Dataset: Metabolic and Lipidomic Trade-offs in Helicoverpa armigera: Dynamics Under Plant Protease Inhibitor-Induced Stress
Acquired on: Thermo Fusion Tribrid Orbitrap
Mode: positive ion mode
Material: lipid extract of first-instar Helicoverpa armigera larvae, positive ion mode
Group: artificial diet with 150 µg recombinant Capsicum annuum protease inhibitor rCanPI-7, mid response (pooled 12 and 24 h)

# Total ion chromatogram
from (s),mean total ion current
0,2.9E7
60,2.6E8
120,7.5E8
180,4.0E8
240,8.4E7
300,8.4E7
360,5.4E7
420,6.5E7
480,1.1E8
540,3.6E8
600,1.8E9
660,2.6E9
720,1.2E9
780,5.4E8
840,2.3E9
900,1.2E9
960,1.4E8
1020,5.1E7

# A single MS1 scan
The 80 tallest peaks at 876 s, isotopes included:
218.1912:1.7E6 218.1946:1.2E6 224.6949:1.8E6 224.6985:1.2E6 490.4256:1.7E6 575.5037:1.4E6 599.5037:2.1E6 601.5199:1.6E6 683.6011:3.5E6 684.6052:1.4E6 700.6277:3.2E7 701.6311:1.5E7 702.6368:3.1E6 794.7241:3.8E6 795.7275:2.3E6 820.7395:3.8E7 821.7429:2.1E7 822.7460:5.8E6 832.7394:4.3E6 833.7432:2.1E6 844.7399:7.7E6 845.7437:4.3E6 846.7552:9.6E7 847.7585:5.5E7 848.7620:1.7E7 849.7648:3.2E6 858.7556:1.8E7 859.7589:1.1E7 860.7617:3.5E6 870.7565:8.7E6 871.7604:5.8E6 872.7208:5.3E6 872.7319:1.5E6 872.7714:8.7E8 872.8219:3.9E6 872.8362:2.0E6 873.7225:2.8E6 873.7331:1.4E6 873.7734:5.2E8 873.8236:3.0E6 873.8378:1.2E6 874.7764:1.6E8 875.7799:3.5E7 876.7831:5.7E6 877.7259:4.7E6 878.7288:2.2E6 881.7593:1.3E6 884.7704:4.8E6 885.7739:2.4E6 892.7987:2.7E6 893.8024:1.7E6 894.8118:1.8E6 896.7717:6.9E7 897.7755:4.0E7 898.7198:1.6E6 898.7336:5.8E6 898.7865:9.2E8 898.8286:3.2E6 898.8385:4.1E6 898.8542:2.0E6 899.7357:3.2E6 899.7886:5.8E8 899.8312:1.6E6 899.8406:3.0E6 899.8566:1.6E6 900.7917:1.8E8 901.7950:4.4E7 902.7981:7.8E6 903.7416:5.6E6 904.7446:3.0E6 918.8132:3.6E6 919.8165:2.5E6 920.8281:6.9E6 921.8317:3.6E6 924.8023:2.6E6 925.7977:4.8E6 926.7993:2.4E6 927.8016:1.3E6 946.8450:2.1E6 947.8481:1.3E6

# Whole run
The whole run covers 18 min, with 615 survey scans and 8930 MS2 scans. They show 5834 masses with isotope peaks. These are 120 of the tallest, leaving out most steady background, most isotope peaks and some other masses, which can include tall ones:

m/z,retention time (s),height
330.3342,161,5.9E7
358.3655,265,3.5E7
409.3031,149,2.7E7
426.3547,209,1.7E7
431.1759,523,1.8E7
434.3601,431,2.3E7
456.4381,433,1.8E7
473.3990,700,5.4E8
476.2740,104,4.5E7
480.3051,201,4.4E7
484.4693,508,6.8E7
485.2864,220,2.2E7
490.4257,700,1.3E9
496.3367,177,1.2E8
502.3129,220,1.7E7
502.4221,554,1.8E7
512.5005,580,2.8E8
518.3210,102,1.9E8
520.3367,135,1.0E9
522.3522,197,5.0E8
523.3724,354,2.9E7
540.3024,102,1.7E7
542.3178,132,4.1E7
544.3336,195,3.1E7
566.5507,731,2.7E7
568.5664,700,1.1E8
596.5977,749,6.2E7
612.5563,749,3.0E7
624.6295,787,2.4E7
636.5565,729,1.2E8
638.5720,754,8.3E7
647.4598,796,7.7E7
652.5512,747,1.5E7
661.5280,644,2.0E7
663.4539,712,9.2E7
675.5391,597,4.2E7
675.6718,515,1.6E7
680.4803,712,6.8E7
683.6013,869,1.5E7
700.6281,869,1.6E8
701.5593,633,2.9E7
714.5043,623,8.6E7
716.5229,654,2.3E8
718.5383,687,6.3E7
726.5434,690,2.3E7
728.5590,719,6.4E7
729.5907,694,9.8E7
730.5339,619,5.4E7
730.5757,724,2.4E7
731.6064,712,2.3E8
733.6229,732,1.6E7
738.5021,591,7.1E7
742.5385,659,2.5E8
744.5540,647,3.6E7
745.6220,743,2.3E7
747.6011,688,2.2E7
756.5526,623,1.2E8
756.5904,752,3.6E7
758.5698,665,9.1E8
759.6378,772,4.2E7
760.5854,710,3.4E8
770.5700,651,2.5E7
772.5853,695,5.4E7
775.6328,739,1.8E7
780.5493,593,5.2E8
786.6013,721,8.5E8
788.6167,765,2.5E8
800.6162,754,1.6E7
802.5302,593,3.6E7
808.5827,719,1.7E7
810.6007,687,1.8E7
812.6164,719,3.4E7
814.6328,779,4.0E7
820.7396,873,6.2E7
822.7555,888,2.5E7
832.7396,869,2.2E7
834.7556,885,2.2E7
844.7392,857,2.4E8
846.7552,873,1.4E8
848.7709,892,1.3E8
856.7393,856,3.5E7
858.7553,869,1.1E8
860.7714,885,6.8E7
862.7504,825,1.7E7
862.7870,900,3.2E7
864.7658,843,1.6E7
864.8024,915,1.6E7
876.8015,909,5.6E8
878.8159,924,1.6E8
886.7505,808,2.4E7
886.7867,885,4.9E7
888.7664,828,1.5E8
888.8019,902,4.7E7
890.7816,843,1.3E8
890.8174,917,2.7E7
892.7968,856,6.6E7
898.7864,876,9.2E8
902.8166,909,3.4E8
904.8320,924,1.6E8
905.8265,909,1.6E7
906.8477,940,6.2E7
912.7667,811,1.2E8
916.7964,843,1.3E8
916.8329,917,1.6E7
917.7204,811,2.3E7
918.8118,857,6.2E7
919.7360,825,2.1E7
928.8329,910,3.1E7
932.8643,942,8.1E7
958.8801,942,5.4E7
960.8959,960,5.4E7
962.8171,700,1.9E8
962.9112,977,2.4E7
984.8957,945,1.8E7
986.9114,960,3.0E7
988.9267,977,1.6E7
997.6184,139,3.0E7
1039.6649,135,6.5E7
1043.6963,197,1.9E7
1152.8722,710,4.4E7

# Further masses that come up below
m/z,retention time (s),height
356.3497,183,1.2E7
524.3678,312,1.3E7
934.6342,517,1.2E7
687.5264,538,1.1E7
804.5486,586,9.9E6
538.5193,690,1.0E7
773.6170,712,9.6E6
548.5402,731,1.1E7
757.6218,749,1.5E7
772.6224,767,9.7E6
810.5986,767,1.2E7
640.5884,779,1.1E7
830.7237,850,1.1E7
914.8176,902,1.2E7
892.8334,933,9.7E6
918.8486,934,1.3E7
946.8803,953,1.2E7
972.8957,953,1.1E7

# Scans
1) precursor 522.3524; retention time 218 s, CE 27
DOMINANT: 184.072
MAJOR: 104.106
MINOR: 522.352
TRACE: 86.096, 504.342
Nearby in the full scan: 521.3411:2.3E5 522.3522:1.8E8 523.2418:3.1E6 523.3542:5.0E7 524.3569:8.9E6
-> lysophosphatidylcholine; LPC 18:1; C26H52NO7P; [M+H]+.
Assigned peaks: 104.106 = C5H14NO+ | 184.072 = C5H15NO4P+ | 504.342 = C26H51NO6P+ (loss of H2O) | 522.352 = C26H53NO7P+ precursor

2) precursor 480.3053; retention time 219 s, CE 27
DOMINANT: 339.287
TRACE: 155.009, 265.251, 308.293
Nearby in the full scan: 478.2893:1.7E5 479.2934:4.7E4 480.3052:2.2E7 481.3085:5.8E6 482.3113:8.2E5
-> LPE 18:1, C23H46NO7P, [M+H]+ (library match).
Assigned peaks: 265.251 = C18H33O+ | 308.293 = C20H38NO+ | 339.287 = C21H39O3+

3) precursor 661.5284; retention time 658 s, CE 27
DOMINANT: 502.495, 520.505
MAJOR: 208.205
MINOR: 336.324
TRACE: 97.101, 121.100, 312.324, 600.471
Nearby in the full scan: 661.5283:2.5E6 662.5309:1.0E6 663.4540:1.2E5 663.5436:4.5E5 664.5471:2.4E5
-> Tentative: PE-Cer 14:1;O2/20:0 (C36H73N2O6P, [M+H]+).
Assigned peaks: 97.101 = C7H13+ | 121.100 = C9H13+ | 502.495 = C34H64NO+ | 520.505 = C34H66NO2+ | 600.471 = C34H67NO5P+ (loss of C2H7NO)

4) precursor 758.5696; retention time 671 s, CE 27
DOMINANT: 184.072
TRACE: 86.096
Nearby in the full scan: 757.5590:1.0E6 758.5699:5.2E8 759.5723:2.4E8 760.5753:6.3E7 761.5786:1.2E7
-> [M+H]+ of PC 34:2, C42H80NO8P. Estimated probability 0.99.
Assigned peaks: 184.072 = C5H15NO4P+

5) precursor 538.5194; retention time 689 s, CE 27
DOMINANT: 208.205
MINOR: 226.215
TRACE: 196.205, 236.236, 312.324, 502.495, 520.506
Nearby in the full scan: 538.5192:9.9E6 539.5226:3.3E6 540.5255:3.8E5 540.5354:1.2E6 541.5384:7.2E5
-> A weak lead: Cer 34:1;O2, C34H67NO3, [M+H]+. Estimated probability 0.70.
Assigned peaks: 196.205 = C13H26N+ | 208.205 = C14H26N+ | 226.215 = C14H28NO+ | 236.236 = C16H30N+ | 520.506 = C34H66NO2+ (loss of H2O)

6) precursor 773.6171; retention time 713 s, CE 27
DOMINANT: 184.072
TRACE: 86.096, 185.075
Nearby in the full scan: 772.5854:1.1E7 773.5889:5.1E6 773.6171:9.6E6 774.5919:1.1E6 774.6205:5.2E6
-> Probably SM 38:2;O3, C43H85N2O7P, as [M+H]+. Estimated probability 0.87.
Assigned peaks: 184.072 = C5H15NO4P+

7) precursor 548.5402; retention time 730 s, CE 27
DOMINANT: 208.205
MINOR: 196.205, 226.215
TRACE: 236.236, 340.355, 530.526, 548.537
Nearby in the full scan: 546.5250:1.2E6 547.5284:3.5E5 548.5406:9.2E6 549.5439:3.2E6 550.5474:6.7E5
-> A weak lead: Cer 36:1;O2, C36H71NO3, [M+H-H2O]+. Estimated probability 0.63.
Assigned peaks: 196.205 = C13H26N+ | 208.205 = C14H26N+ | 226.215 = C14H28NO+ | 236.236 = C16H30N+ | 548.537 = C36H70NO2+ precursor

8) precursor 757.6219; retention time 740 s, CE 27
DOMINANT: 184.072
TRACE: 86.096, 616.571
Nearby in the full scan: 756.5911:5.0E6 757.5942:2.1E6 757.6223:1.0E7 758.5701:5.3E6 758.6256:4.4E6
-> [M+H]+ of SM 38:2;O2, C43H85N2O6P. Estimated probability 1.00.
Assigned peaks: 184.072 = C5H15NO4P+

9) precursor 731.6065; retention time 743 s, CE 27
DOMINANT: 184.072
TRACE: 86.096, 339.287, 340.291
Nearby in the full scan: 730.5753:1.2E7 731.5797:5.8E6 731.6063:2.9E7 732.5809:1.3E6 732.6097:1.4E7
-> Level 3: SM 36:1;O2 | C41H83N2O6P | [M+H]+.
Assigned peaks: 184.072 = C5H15NO4P+

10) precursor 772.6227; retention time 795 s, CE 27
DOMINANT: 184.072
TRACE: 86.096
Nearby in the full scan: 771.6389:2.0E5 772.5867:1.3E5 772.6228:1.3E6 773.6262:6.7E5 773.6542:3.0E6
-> [M+H]+ of PC O-36:2, C44H86NO7P. Estimated probability 0.96.
Assigned peaks: 184.072 = C5H15NO4P+

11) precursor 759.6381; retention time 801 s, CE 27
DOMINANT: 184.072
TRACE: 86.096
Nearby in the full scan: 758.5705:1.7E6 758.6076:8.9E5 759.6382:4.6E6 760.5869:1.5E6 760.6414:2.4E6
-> [M+H]+ of SM 38:1;O2, C43H87N2O6P. Estimated probability 1.00.
Assigned peaks: 184.072 = C5H15NO4P+

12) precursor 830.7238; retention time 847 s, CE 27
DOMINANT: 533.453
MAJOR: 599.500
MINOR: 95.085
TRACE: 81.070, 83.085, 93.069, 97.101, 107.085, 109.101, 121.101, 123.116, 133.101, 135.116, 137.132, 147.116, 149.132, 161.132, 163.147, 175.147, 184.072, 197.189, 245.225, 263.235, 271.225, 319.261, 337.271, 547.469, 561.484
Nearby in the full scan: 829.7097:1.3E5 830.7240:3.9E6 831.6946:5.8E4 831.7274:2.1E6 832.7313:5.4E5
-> Lipid: TG 49:4 (C52H92O6, [M+NH4]+).
Assigned peaks: 81.070 = C6H9+ | 95.085 = C7H11+ | 97.101 = C7H13+ | 109.101 = C8H13+ | 123.116 = C9H15+ | 197.189 = C13H25O+ | 263.235 = C18H31O+ | 533.453 = C34H61O4+ | 599.500 = C39H67O4+

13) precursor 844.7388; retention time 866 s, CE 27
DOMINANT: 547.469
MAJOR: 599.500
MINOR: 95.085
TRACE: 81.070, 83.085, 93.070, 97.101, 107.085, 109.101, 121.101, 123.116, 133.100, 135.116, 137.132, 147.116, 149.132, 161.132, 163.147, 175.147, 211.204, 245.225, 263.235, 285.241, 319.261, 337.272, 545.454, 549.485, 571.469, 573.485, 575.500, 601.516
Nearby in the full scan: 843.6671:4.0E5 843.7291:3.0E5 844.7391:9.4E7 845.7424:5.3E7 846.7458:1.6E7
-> [M+NH4]+ of TG 50:4, C53H94O6 (rule-based lipid annotation). Only the total of carbons and double bonds is known.
Assigned peaks: 81.070 = C6H9+ | 95.085 = C7H11+ | 109.101 = C8H13+ | 121.101 = C9H13+ | 123.116 = C9H15+ | 211.204 = C14H27O+ | 263.235 = C18H31O+ | 545.454 = C35H61O4+ | 547.469 = C35H63O4+ | 571.469 = C37H63O4+ | 575.500 = C37H67O4+ | 599.500 = C39H67O4+ | 601.516 = C39H69O4+

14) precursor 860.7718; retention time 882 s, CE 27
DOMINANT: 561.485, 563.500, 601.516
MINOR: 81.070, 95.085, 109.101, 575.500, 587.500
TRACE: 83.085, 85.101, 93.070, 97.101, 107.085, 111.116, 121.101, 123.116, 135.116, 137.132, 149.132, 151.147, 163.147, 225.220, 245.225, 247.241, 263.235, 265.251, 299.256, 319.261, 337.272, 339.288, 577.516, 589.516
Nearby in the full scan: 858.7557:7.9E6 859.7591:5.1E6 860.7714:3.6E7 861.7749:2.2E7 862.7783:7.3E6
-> triacylglycerol; TG 51:3; C54H98O6; [M+NH4]+.
Assigned peaks: 81.070 = C6H9+ | 83.085 = C6H11+ | 95.085 = C7H11+ | 97.101 = C7H13+ | 109.101 = C8H13+ | 121.101 = C9H13+ | 123.116 = C9H15+ | 135.116 = C10H15+ | 225.220 = C15H29O+ | 263.235 = C18H31O+ | 265.251 = C18H33O+ | 299.256 = C18H35O3+ | 561.485 = C36H65O4+ | 563.500 = C36H67O4+ | 575.500 = C37H67O4+ | 587.500 = C38H67O4+ | 601.516 = C39H69O4+

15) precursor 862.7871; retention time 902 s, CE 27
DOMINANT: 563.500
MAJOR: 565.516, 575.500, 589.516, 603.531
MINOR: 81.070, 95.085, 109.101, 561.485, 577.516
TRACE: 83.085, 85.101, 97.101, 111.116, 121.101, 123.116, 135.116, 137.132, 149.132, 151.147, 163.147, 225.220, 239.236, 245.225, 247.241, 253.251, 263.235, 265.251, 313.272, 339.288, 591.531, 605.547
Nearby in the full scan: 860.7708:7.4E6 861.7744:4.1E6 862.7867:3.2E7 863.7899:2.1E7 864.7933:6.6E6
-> Level 3: TG 51:2 | C54H100O6 | [M+NH4]+.
Assigned peaks: 81.070 = C6H9+ | 83.085 = C6H11+ | 95.085 = C7H11+ | 97.101 = C7H13+ | 109.101 = C8H13+ | 111.116 = C8H15+ | 121.101 = C9H13+ | 123.116 = C9H15+ | 135.116 = C10H15+ | 137.132 = C10H17+ | 239.236 = C16H31O+ | 263.235 = C18H31O+ | 265.251 = C18H33O+ | 339.288 = C21H39O3+ | 561.485 = C36H65O4+ | 563.500 = C36H67O4+ | 565.516 = C36H69O4+ | 575.500 = C37H67O4+ | 577.516 = C37H69O4+ | 589.516 = C38H69O4+ | 603.531 = C39H71O4+ | 605.547 = C39H73O4+

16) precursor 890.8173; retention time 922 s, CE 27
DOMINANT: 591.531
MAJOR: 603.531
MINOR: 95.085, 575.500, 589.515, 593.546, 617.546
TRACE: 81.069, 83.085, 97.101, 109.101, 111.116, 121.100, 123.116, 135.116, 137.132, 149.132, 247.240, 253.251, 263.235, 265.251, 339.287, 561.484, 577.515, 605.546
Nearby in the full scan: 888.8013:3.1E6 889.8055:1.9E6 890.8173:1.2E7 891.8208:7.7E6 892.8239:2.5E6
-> triacylglycerol; TG 53:2; C56H104O6; [M+NH4]+.
Assigned peaks: 81.069 = C6H9+ | 83.085 = C6H11+ | 95.085 = C7H11+ | 97.101 = C7H13+ | 109.101 = C8H13+ | 121.100 = C9H13+ | 123.116 = C9H15+ | 135.116 = C10H15+ | 265.251 = C18H33O+ | 575.500 = C37H67O4+ | 577.515 = C37H69O4+ | 589.515 = C38H69O4+ | 591.531 = C38H71O4+ | 593.546 = C38H73O4+ | 603.531 = C39H71O4+ | 605.546 = C39H73O4+ | 617.546 = C40H73O4+

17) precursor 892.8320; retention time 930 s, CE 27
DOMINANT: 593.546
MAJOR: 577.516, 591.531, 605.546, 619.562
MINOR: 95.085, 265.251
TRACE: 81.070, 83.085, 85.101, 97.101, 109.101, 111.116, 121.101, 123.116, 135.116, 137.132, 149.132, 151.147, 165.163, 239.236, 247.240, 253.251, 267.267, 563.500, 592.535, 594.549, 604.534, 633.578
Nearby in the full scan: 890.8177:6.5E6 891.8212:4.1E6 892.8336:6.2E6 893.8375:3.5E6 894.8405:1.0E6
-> triacylglycerol; TG 53:1; C56H106O6; [M+NH4]+. Sum composition; the individual chains are not resolved.
Assigned peaks: 81.070 = C6H9+ | 83.085 = C6H11+ | 85.101 = C6H13+ | 95.085 = C7H11+ | 97.101 = C7H13+ | 109.101 = C8H13+ | 111.116 = C8H15+ | 123.116 = C9H15+ | 135.116 = C10H15+ | 265.251 = C18H33O+ | 563.500 = C36H67O4+ | 577.516 = C37H69O4+ | 591.531 = C38H71O4+ | 593.546 = C38H73O4+ | 605.546 = C39H73O4+ | 619.562 = C40H75O4+ | 633.578 = C41H77O4+

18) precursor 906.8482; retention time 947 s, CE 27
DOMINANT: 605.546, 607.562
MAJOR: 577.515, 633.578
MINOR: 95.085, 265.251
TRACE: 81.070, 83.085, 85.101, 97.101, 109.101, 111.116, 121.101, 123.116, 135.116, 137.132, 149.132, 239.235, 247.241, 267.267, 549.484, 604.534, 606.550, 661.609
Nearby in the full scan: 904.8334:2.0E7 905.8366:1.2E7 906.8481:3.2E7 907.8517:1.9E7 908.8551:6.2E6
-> triacylglycerol; TG 54:1; C57H108O6; [M+NH4]+. Sum composition; the individual chains are not resolved.
Assigned peaks: 81.070 = C6H9+ | 83.085 = C6H11+ | 95.085 = C7H11+ | 97.101 = C7H13+ | 109.101 = C8H13+ | 111.116 = C8H15+ | 123.116 = C9H15+ | 265.251 = C18H33O+ | 577.515 = C37H69O4+ | 605.546 = C39H73O4+ | 607.562 = C39H75O4+ | 633.578 = C41H77O4+

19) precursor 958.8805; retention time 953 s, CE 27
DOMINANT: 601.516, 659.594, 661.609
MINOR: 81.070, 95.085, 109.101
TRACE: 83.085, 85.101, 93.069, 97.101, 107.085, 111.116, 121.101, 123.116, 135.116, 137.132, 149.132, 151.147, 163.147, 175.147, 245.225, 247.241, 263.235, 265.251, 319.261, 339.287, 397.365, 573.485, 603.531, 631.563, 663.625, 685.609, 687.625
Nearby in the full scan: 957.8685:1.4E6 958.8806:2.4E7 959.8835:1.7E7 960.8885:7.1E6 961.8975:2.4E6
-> triacylglycerol; TG 58:3; C61H112O6; [M+NH4]+. Sum composition; the individual chains are not resolved.
Assigned peaks: 81.070 = C6H9+ | 83.085 = C6H11+ | 95.085 = C7H11+ | 97.101 = C7H13+ | 109.101 = C8H13+ | 121.101 = C9H13+ | 123.116 = C9H15+ | 135.116 = C10H15+ | 263.235 = C18H31O+ | 265.251 = C18H33O+ | 397.365 = C25H49O3+ | 573.485 = C37H65O4+ | 601.516 = C39H69O4+ | 603.531 = C39H71O4+ | 659.594 = C43H79O4+ | 661.609 = C43H81O4+

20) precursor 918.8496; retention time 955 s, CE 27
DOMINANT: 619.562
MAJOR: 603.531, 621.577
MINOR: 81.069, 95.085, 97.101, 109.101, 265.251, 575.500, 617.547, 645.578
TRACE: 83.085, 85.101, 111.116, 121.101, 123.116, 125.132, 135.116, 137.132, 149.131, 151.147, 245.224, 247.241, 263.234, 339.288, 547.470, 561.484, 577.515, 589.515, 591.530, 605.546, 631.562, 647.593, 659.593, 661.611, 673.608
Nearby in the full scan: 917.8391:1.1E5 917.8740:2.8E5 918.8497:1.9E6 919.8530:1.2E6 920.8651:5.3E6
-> Lipid: TG 55:2 (C58H108O6, [M+NH4]+).
Assigned peaks: 81.069 = C6H9+ | 83.085 = C6H11+ | 85.101 = C6H13+ | 95.085 = C7H11+ | 97.101 = C7H13+ | 109.101 = C8H13+ | 111.116 = C8H15+ | 121.101 = C9H13+ | 123.116 = C9H15+ | 135.116 = C10H15+ | 137.132 = C10H17+ | 263.234 = C18H31O+ | 265.251 = C18H33O+ | 339.288 = C21H39O3+ | 561.484 = C36H65O4+ | 575.500 = C37H67O4+ | 589.515 = C38H69O4+ | 603.531 = C39H71O4+ | 605.546 = C39H73O4+ | 617.547 = C40H73O4+ | 619.562 = C40H75O4+ | 621.577 = C40H77O4+ | 631.562 = C41H75O4+ | 645.578 = C42H77O4+ | 659.593 = C43H79O4+ | 661.611 = C43H81O4+

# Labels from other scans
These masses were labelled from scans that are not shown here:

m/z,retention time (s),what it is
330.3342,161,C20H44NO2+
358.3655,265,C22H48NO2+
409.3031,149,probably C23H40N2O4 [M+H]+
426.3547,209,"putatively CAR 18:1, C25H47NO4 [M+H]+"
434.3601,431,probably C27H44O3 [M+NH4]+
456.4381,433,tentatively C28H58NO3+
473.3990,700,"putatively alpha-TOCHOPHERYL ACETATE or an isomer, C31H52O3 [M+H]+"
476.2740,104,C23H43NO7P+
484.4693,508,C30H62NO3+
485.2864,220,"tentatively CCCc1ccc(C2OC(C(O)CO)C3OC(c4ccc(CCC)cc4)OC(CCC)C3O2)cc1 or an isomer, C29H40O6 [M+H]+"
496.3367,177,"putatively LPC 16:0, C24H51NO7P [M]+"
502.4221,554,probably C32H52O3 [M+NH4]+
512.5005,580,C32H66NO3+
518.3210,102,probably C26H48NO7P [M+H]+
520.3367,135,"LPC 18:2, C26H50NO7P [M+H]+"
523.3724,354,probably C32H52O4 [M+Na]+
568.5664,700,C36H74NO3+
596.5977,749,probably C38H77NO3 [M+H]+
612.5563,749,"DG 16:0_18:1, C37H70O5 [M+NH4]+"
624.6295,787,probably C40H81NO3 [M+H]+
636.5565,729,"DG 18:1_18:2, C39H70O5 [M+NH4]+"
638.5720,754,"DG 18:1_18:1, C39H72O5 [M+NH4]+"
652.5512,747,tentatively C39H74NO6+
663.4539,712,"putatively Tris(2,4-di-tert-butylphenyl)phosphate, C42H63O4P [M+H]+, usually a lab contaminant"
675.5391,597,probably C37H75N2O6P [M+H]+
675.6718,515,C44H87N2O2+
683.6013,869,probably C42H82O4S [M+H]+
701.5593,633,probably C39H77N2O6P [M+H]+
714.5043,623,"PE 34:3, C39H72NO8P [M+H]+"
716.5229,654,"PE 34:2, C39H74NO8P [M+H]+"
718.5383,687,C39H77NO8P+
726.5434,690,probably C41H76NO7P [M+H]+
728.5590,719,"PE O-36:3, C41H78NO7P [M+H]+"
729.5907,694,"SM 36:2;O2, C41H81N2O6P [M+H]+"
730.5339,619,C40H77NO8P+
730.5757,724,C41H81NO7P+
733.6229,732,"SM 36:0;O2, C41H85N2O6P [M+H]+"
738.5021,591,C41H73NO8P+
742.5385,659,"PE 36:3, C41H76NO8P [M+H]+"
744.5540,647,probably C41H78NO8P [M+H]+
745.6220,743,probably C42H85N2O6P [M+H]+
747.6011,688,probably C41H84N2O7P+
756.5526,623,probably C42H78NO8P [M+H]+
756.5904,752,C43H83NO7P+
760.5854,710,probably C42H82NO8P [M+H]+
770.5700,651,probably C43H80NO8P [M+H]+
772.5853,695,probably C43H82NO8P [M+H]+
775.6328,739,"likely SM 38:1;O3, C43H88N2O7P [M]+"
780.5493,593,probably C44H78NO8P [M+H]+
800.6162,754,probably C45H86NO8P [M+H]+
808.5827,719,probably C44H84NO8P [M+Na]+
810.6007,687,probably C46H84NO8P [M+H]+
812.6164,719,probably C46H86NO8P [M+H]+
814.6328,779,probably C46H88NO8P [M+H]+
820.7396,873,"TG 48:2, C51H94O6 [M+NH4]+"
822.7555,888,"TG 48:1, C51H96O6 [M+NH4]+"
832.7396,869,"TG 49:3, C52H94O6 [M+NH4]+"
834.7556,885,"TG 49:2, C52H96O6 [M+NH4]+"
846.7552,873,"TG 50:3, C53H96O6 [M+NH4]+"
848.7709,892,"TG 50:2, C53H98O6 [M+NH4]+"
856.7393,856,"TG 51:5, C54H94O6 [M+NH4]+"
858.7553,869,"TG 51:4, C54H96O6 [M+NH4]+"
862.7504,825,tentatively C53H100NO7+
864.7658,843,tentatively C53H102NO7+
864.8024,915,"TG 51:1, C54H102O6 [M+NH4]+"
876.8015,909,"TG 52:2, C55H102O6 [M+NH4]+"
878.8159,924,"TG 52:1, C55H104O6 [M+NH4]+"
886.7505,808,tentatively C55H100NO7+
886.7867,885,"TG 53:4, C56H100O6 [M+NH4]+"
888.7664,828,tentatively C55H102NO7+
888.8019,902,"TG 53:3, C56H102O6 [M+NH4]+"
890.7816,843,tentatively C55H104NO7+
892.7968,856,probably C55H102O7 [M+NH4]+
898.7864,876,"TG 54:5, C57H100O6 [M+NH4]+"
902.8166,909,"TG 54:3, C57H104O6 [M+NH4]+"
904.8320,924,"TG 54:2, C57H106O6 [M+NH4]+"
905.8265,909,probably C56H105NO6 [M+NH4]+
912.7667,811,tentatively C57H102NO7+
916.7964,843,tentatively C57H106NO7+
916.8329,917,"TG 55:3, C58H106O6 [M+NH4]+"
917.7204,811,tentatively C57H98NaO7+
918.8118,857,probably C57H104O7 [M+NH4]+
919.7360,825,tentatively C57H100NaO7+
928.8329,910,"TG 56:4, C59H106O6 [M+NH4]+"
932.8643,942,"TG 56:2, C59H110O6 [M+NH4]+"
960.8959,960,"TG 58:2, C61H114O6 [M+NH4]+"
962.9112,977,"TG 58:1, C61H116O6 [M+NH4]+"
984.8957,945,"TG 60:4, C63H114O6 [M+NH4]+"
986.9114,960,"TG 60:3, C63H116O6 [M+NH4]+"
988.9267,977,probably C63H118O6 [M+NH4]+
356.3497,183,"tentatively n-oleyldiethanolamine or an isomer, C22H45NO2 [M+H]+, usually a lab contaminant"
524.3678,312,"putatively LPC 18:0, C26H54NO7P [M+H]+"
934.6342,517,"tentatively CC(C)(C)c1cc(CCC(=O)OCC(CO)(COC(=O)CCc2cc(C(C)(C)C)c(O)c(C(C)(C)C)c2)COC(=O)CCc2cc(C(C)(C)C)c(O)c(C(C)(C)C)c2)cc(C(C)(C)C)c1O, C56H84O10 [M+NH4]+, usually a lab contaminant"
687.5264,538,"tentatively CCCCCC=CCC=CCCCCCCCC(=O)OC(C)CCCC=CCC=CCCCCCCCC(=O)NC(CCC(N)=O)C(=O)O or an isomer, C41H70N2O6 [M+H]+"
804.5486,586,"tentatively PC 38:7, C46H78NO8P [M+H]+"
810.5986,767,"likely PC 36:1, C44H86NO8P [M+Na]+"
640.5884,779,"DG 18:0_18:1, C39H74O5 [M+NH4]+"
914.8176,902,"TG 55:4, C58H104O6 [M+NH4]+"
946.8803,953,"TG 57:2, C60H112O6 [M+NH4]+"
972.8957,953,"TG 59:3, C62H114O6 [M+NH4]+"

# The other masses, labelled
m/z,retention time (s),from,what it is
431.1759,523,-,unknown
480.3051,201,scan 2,"putatively LPE 18:1, C23H46NO7P [M+H]+"
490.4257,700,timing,probably [M+NH4]+ of the molecule that gives 473.3990 (putatively alpha-TOCHOPHERYL ACETATE or an isomer)
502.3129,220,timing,probably [M+NH4]+ of the molecule that gives 485.2864 (C29H40O6)
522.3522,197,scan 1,"LPC 18:1, C26H52NO7P [M+H]+"
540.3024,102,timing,probably [M+Na]+ of the molecule that gives 518.3210 (C26H48NO7P)
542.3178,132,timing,probably [M+Na]+ of the molecule that gives 520.3367 (LPC 18:2)
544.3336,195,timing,probably [M+Na]+ of the molecule that gives 522.3522 (LPC 18:1)
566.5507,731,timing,probably [M+H]+ of the molecule that gives 548.5402 (tentatively Cer 36:1;O2)
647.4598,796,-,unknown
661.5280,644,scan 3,"tentatively PE-Cer 14:1;O2/20:0 or an isomer, C36H73N2O6P [M+H]+"
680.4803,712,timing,"probably [M+NH4]+ of the molecule that gives 663.4539 (putatively Tris(2,4-di-tert-butylphenyl)phosphate), usually a lab contaminant"
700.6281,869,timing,probably [M+NH4]+ of the molecule that gives 683.6013 (C42H82O4S)
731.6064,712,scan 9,"SM 36:1;O2, C41H83N2O6P [M+H]+"
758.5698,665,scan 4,"PC 34:2, C42H80NO8P [M+H]+"
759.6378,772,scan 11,"SM 38:1;O2, C43H87N2O6P [M+H]+"
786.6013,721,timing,probably [M+H]+ of the molecule that gives 808.5827 (C44H84NO8P)
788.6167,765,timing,probably [M+H]+ of the molecule that gives 810.5986 (likely PC 36:1)
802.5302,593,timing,probably [M+Na]+ of the molecule that gives 780.5493 (C44H78NO8P)
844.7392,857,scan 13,"TG 50:4, C53H94O6 [M+NH4]+"
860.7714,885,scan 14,"TG 51:3, C54H98O6 [M+NH4]+"
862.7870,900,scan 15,"TG 51:2, C54H100O6 [M+NH4]+"
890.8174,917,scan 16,"TG 53:2, C56H104O6 [M+NH4]+"
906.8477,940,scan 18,"TG 54:1, C57H108O6 [M+NH4]+"
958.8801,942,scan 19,"TG 58:3, C61H112O6 [M+NH4]+"
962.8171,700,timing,probably [2M+NH4]+ of the molecule that gives 473.3990 (putatively alpha-TOCHOPHERYL ACETATE or an isomer)
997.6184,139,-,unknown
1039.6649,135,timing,probably [2M+H]+ of the molecule that gives 520.3367 (LPC 18:2)
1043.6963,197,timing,probably [2M+H]+ of the molecule that gives 522.3522 (LPC 18:1)
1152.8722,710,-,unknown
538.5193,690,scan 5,"tentatively Cer 34:1;O2, C34H67NO3 [M+H]+"
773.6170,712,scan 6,"likely SM 38:2;O3, C43H85N2O7P [M+H]+"
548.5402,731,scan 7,"tentatively Cer 36:1;O2, C36H71NO3 [M+H-H2O]+"
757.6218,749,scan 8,"SM 38:2;O2, C43H85N2O6P [M+H]+"
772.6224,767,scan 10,"PC O-36:2, C44H86NO7P [M+H]+"
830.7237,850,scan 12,"TG 49:4, C52H92O6 [M+NH4]+"
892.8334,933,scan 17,"TG 53:1, C56H106O6 [M+NH4]+"
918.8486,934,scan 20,"TG 55:2, C58H108O6 [M+NH4]+"

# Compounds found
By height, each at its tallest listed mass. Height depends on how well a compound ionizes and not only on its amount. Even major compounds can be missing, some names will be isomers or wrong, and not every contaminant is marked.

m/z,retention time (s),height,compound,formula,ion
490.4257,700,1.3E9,putatively alpha-TOCHOPHERYL ACETATE or an isomer,C31H52O3,probably [M+NH4]+
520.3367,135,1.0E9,LPC 18:2,C26H50NO7P,[M+H]+
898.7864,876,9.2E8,TG 54:5,C57H100O6,[M+NH4]+
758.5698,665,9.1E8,PC 34:2,C42H80NO8P,[M+H]+
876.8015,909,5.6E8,TG 52:2,C55H102O6,[M+NH4]+
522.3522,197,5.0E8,LPC 18:1,C26H52NO7P,[M+H]+
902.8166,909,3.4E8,TG 54:3,C57H104O6,[M+NH4]+
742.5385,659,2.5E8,PE 36:3,C41H76NO8P,[M+H]+
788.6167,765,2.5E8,likely PC 36:1,C44H86NO8P,probably [M+H]+
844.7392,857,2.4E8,TG 50:4,C53H94O6,[M+NH4]+
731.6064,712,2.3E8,SM 36:1;O2,C41H83N2O6P,[M+H]+
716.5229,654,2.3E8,PE 34:2,C39H74NO8P,[M+H]+
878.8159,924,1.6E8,TG 52:1,C55H104O6,[M+NH4]+
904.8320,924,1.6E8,TG 54:2,C57H106O6,[M+NH4]+
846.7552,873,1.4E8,TG 50:3,C53H96O6,[M+NH4]+
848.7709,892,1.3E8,TG 50:2,C53H98O6,[M+NH4]+
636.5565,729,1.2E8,DG 18:1_18:2,C39H70O5,[M+NH4]+
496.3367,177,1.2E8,putatively LPC 16:0,C24H51NO7P,[M]+
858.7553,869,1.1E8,TG 51:4,C54H96O6,[M+NH4]+
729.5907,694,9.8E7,SM 36:2;O2,C41H81N2O6P,[M+H]+
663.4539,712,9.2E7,"putatively Tris(2,4-di-tert-butylphenyl)phosphate, usually a lab contaminant",C42H63O4P,[M+H]+
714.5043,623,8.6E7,PE 34:3,C39H72NO8P,[M+H]+
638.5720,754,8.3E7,DG 18:1_18:1,C39H72O5,[M+NH4]+
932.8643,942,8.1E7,TG 56:2,C59H110O6,[M+NH4]+
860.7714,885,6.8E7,TG 51:3,C54H98O6,[M+NH4]+
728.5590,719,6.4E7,PE O-36:3,C41H78NO7P,[M+H]+
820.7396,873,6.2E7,TG 48:2,C51H94O6,[M+NH4]+
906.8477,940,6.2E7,TG 54:1,C57H108O6,[M+NH4]+
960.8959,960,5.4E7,TG 58:2,C61H114O6,[M+NH4]+
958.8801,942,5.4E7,TG 58:3,C61H112O6,[M+NH4]+
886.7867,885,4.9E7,TG 53:4,C56H100O6,[M+NH4]+
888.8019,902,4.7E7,TG 53:3,C56H102O6,[M+NH4]+
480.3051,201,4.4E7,putatively LPE 18:1,C23H46NO7P,[M+H]+
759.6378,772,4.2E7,SM 38:1;O2,C43H87N2O6P,[M+H]+
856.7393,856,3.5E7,TG 51:5,C54H94O6,[M+NH4]+
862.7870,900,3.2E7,TG 51:2,C54H100O6,[M+NH4]+
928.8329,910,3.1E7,TG 56:4,C59H106O6,[M+NH4]+
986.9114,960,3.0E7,TG 60:3,C63H116O6,[M+NH4]+
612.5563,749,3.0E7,DG 16:0_18:1,C37H70O5,[M+NH4]+
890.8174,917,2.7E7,TG 53:2,C56H104O6,[M+NH4]+
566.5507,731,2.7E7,tentatively Cer 36:1;O2,C36H71NO3,probably [M+H]+
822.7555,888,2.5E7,TG 48:1,C51H96O6,[M+NH4]+
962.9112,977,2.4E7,TG 58:1,C61H116O6,[M+NH4]+
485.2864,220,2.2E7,tentatively CCCc1ccc(C2OC(C(O)CO)C3OC(c4ccc(CCC)cc4)OC(CCC)C3O2)cc1 or an isomer,C29H40O6,[M+H]+
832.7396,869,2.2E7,TG 49:3,C52H94O6,[M+NH4]+
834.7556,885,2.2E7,TG 49:2,C52H96O6,[M+NH4]+
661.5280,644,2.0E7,tentatively PE-Cer 14:1;O2/20:0 or an isomer,C36H73N2O6P,[M+H]+
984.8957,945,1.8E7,TG 60:4,C63H114O6,[M+NH4]+
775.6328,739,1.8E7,likely SM 38:1;O3,C43H88N2O7P,[M]+
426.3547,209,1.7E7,putatively CAR 18:1,C25H47NO4,[M+H]+
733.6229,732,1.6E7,SM 36:0;O2,C41H85N2O6P,[M+H]+
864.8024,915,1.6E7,TG 51:1,C54H102O6,[M+NH4]+
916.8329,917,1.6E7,TG 55:3,C58H106O6,[M+NH4]+
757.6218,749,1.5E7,SM 38:2;O2,C43H85N2O6P,[M+H]+
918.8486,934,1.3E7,TG 55:2,C58H108O6,[M+NH4]+
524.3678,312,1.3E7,putatively LPC 18:0,C26H54NO7P,[M+H]+
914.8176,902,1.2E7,TG 55:4,C58H104O6,[M+NH4]+
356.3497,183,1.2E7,"tentatively n-oleyldiethanolamine or an isomer, usually a lab contaminant",C22H45NO2,[M+H]+
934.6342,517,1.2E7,"tentatively CC(C)(C)c1cc(CCC(=O)OCC(CO)(COC(=O)CCc2cc(C(C)(C)C)c(O)c(C(C)(C)C)c2)COC(=O)CCc2cc(C(C)(C)C)c(O)c(C(C)(C)C)c2)cc(C(C)(C)C)c1O, usually a lab contaminant",C56H84O10,[M+NH4]+
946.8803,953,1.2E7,TG 57:2,C60H112O6,[M+NH4]+
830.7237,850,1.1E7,TG 49:4,C52H92O6,[M+NH4]+
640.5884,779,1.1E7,DG 18:0_18:1,C39H74O5,[M+NH4]+
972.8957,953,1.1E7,TG 59:3,C62H114O6,[M+NH4]+
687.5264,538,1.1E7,tentatively CCCCCC=CCC=CCCCCCCCC(=O)OC(C)CCCC=CCC=CCCCCCCCC(=O)NC(CCC(N)=O)C(=O)O or an isomer,C41H70N2O6,[M+H]+
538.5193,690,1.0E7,tentatively Cer 34:1;O2,C34H67NO3,[M+H]+
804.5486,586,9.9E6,tentatively PC 38:7,C46H78NO8P,[M+H]+
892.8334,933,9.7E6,TG 53:1,C56H106O6,[M+NH4]+
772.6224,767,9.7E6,PC O-36:2,C44H86NO7P,[M+H]+
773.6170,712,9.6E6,likely SM 38:2;O3,C43H85N2O7P,[M+H]+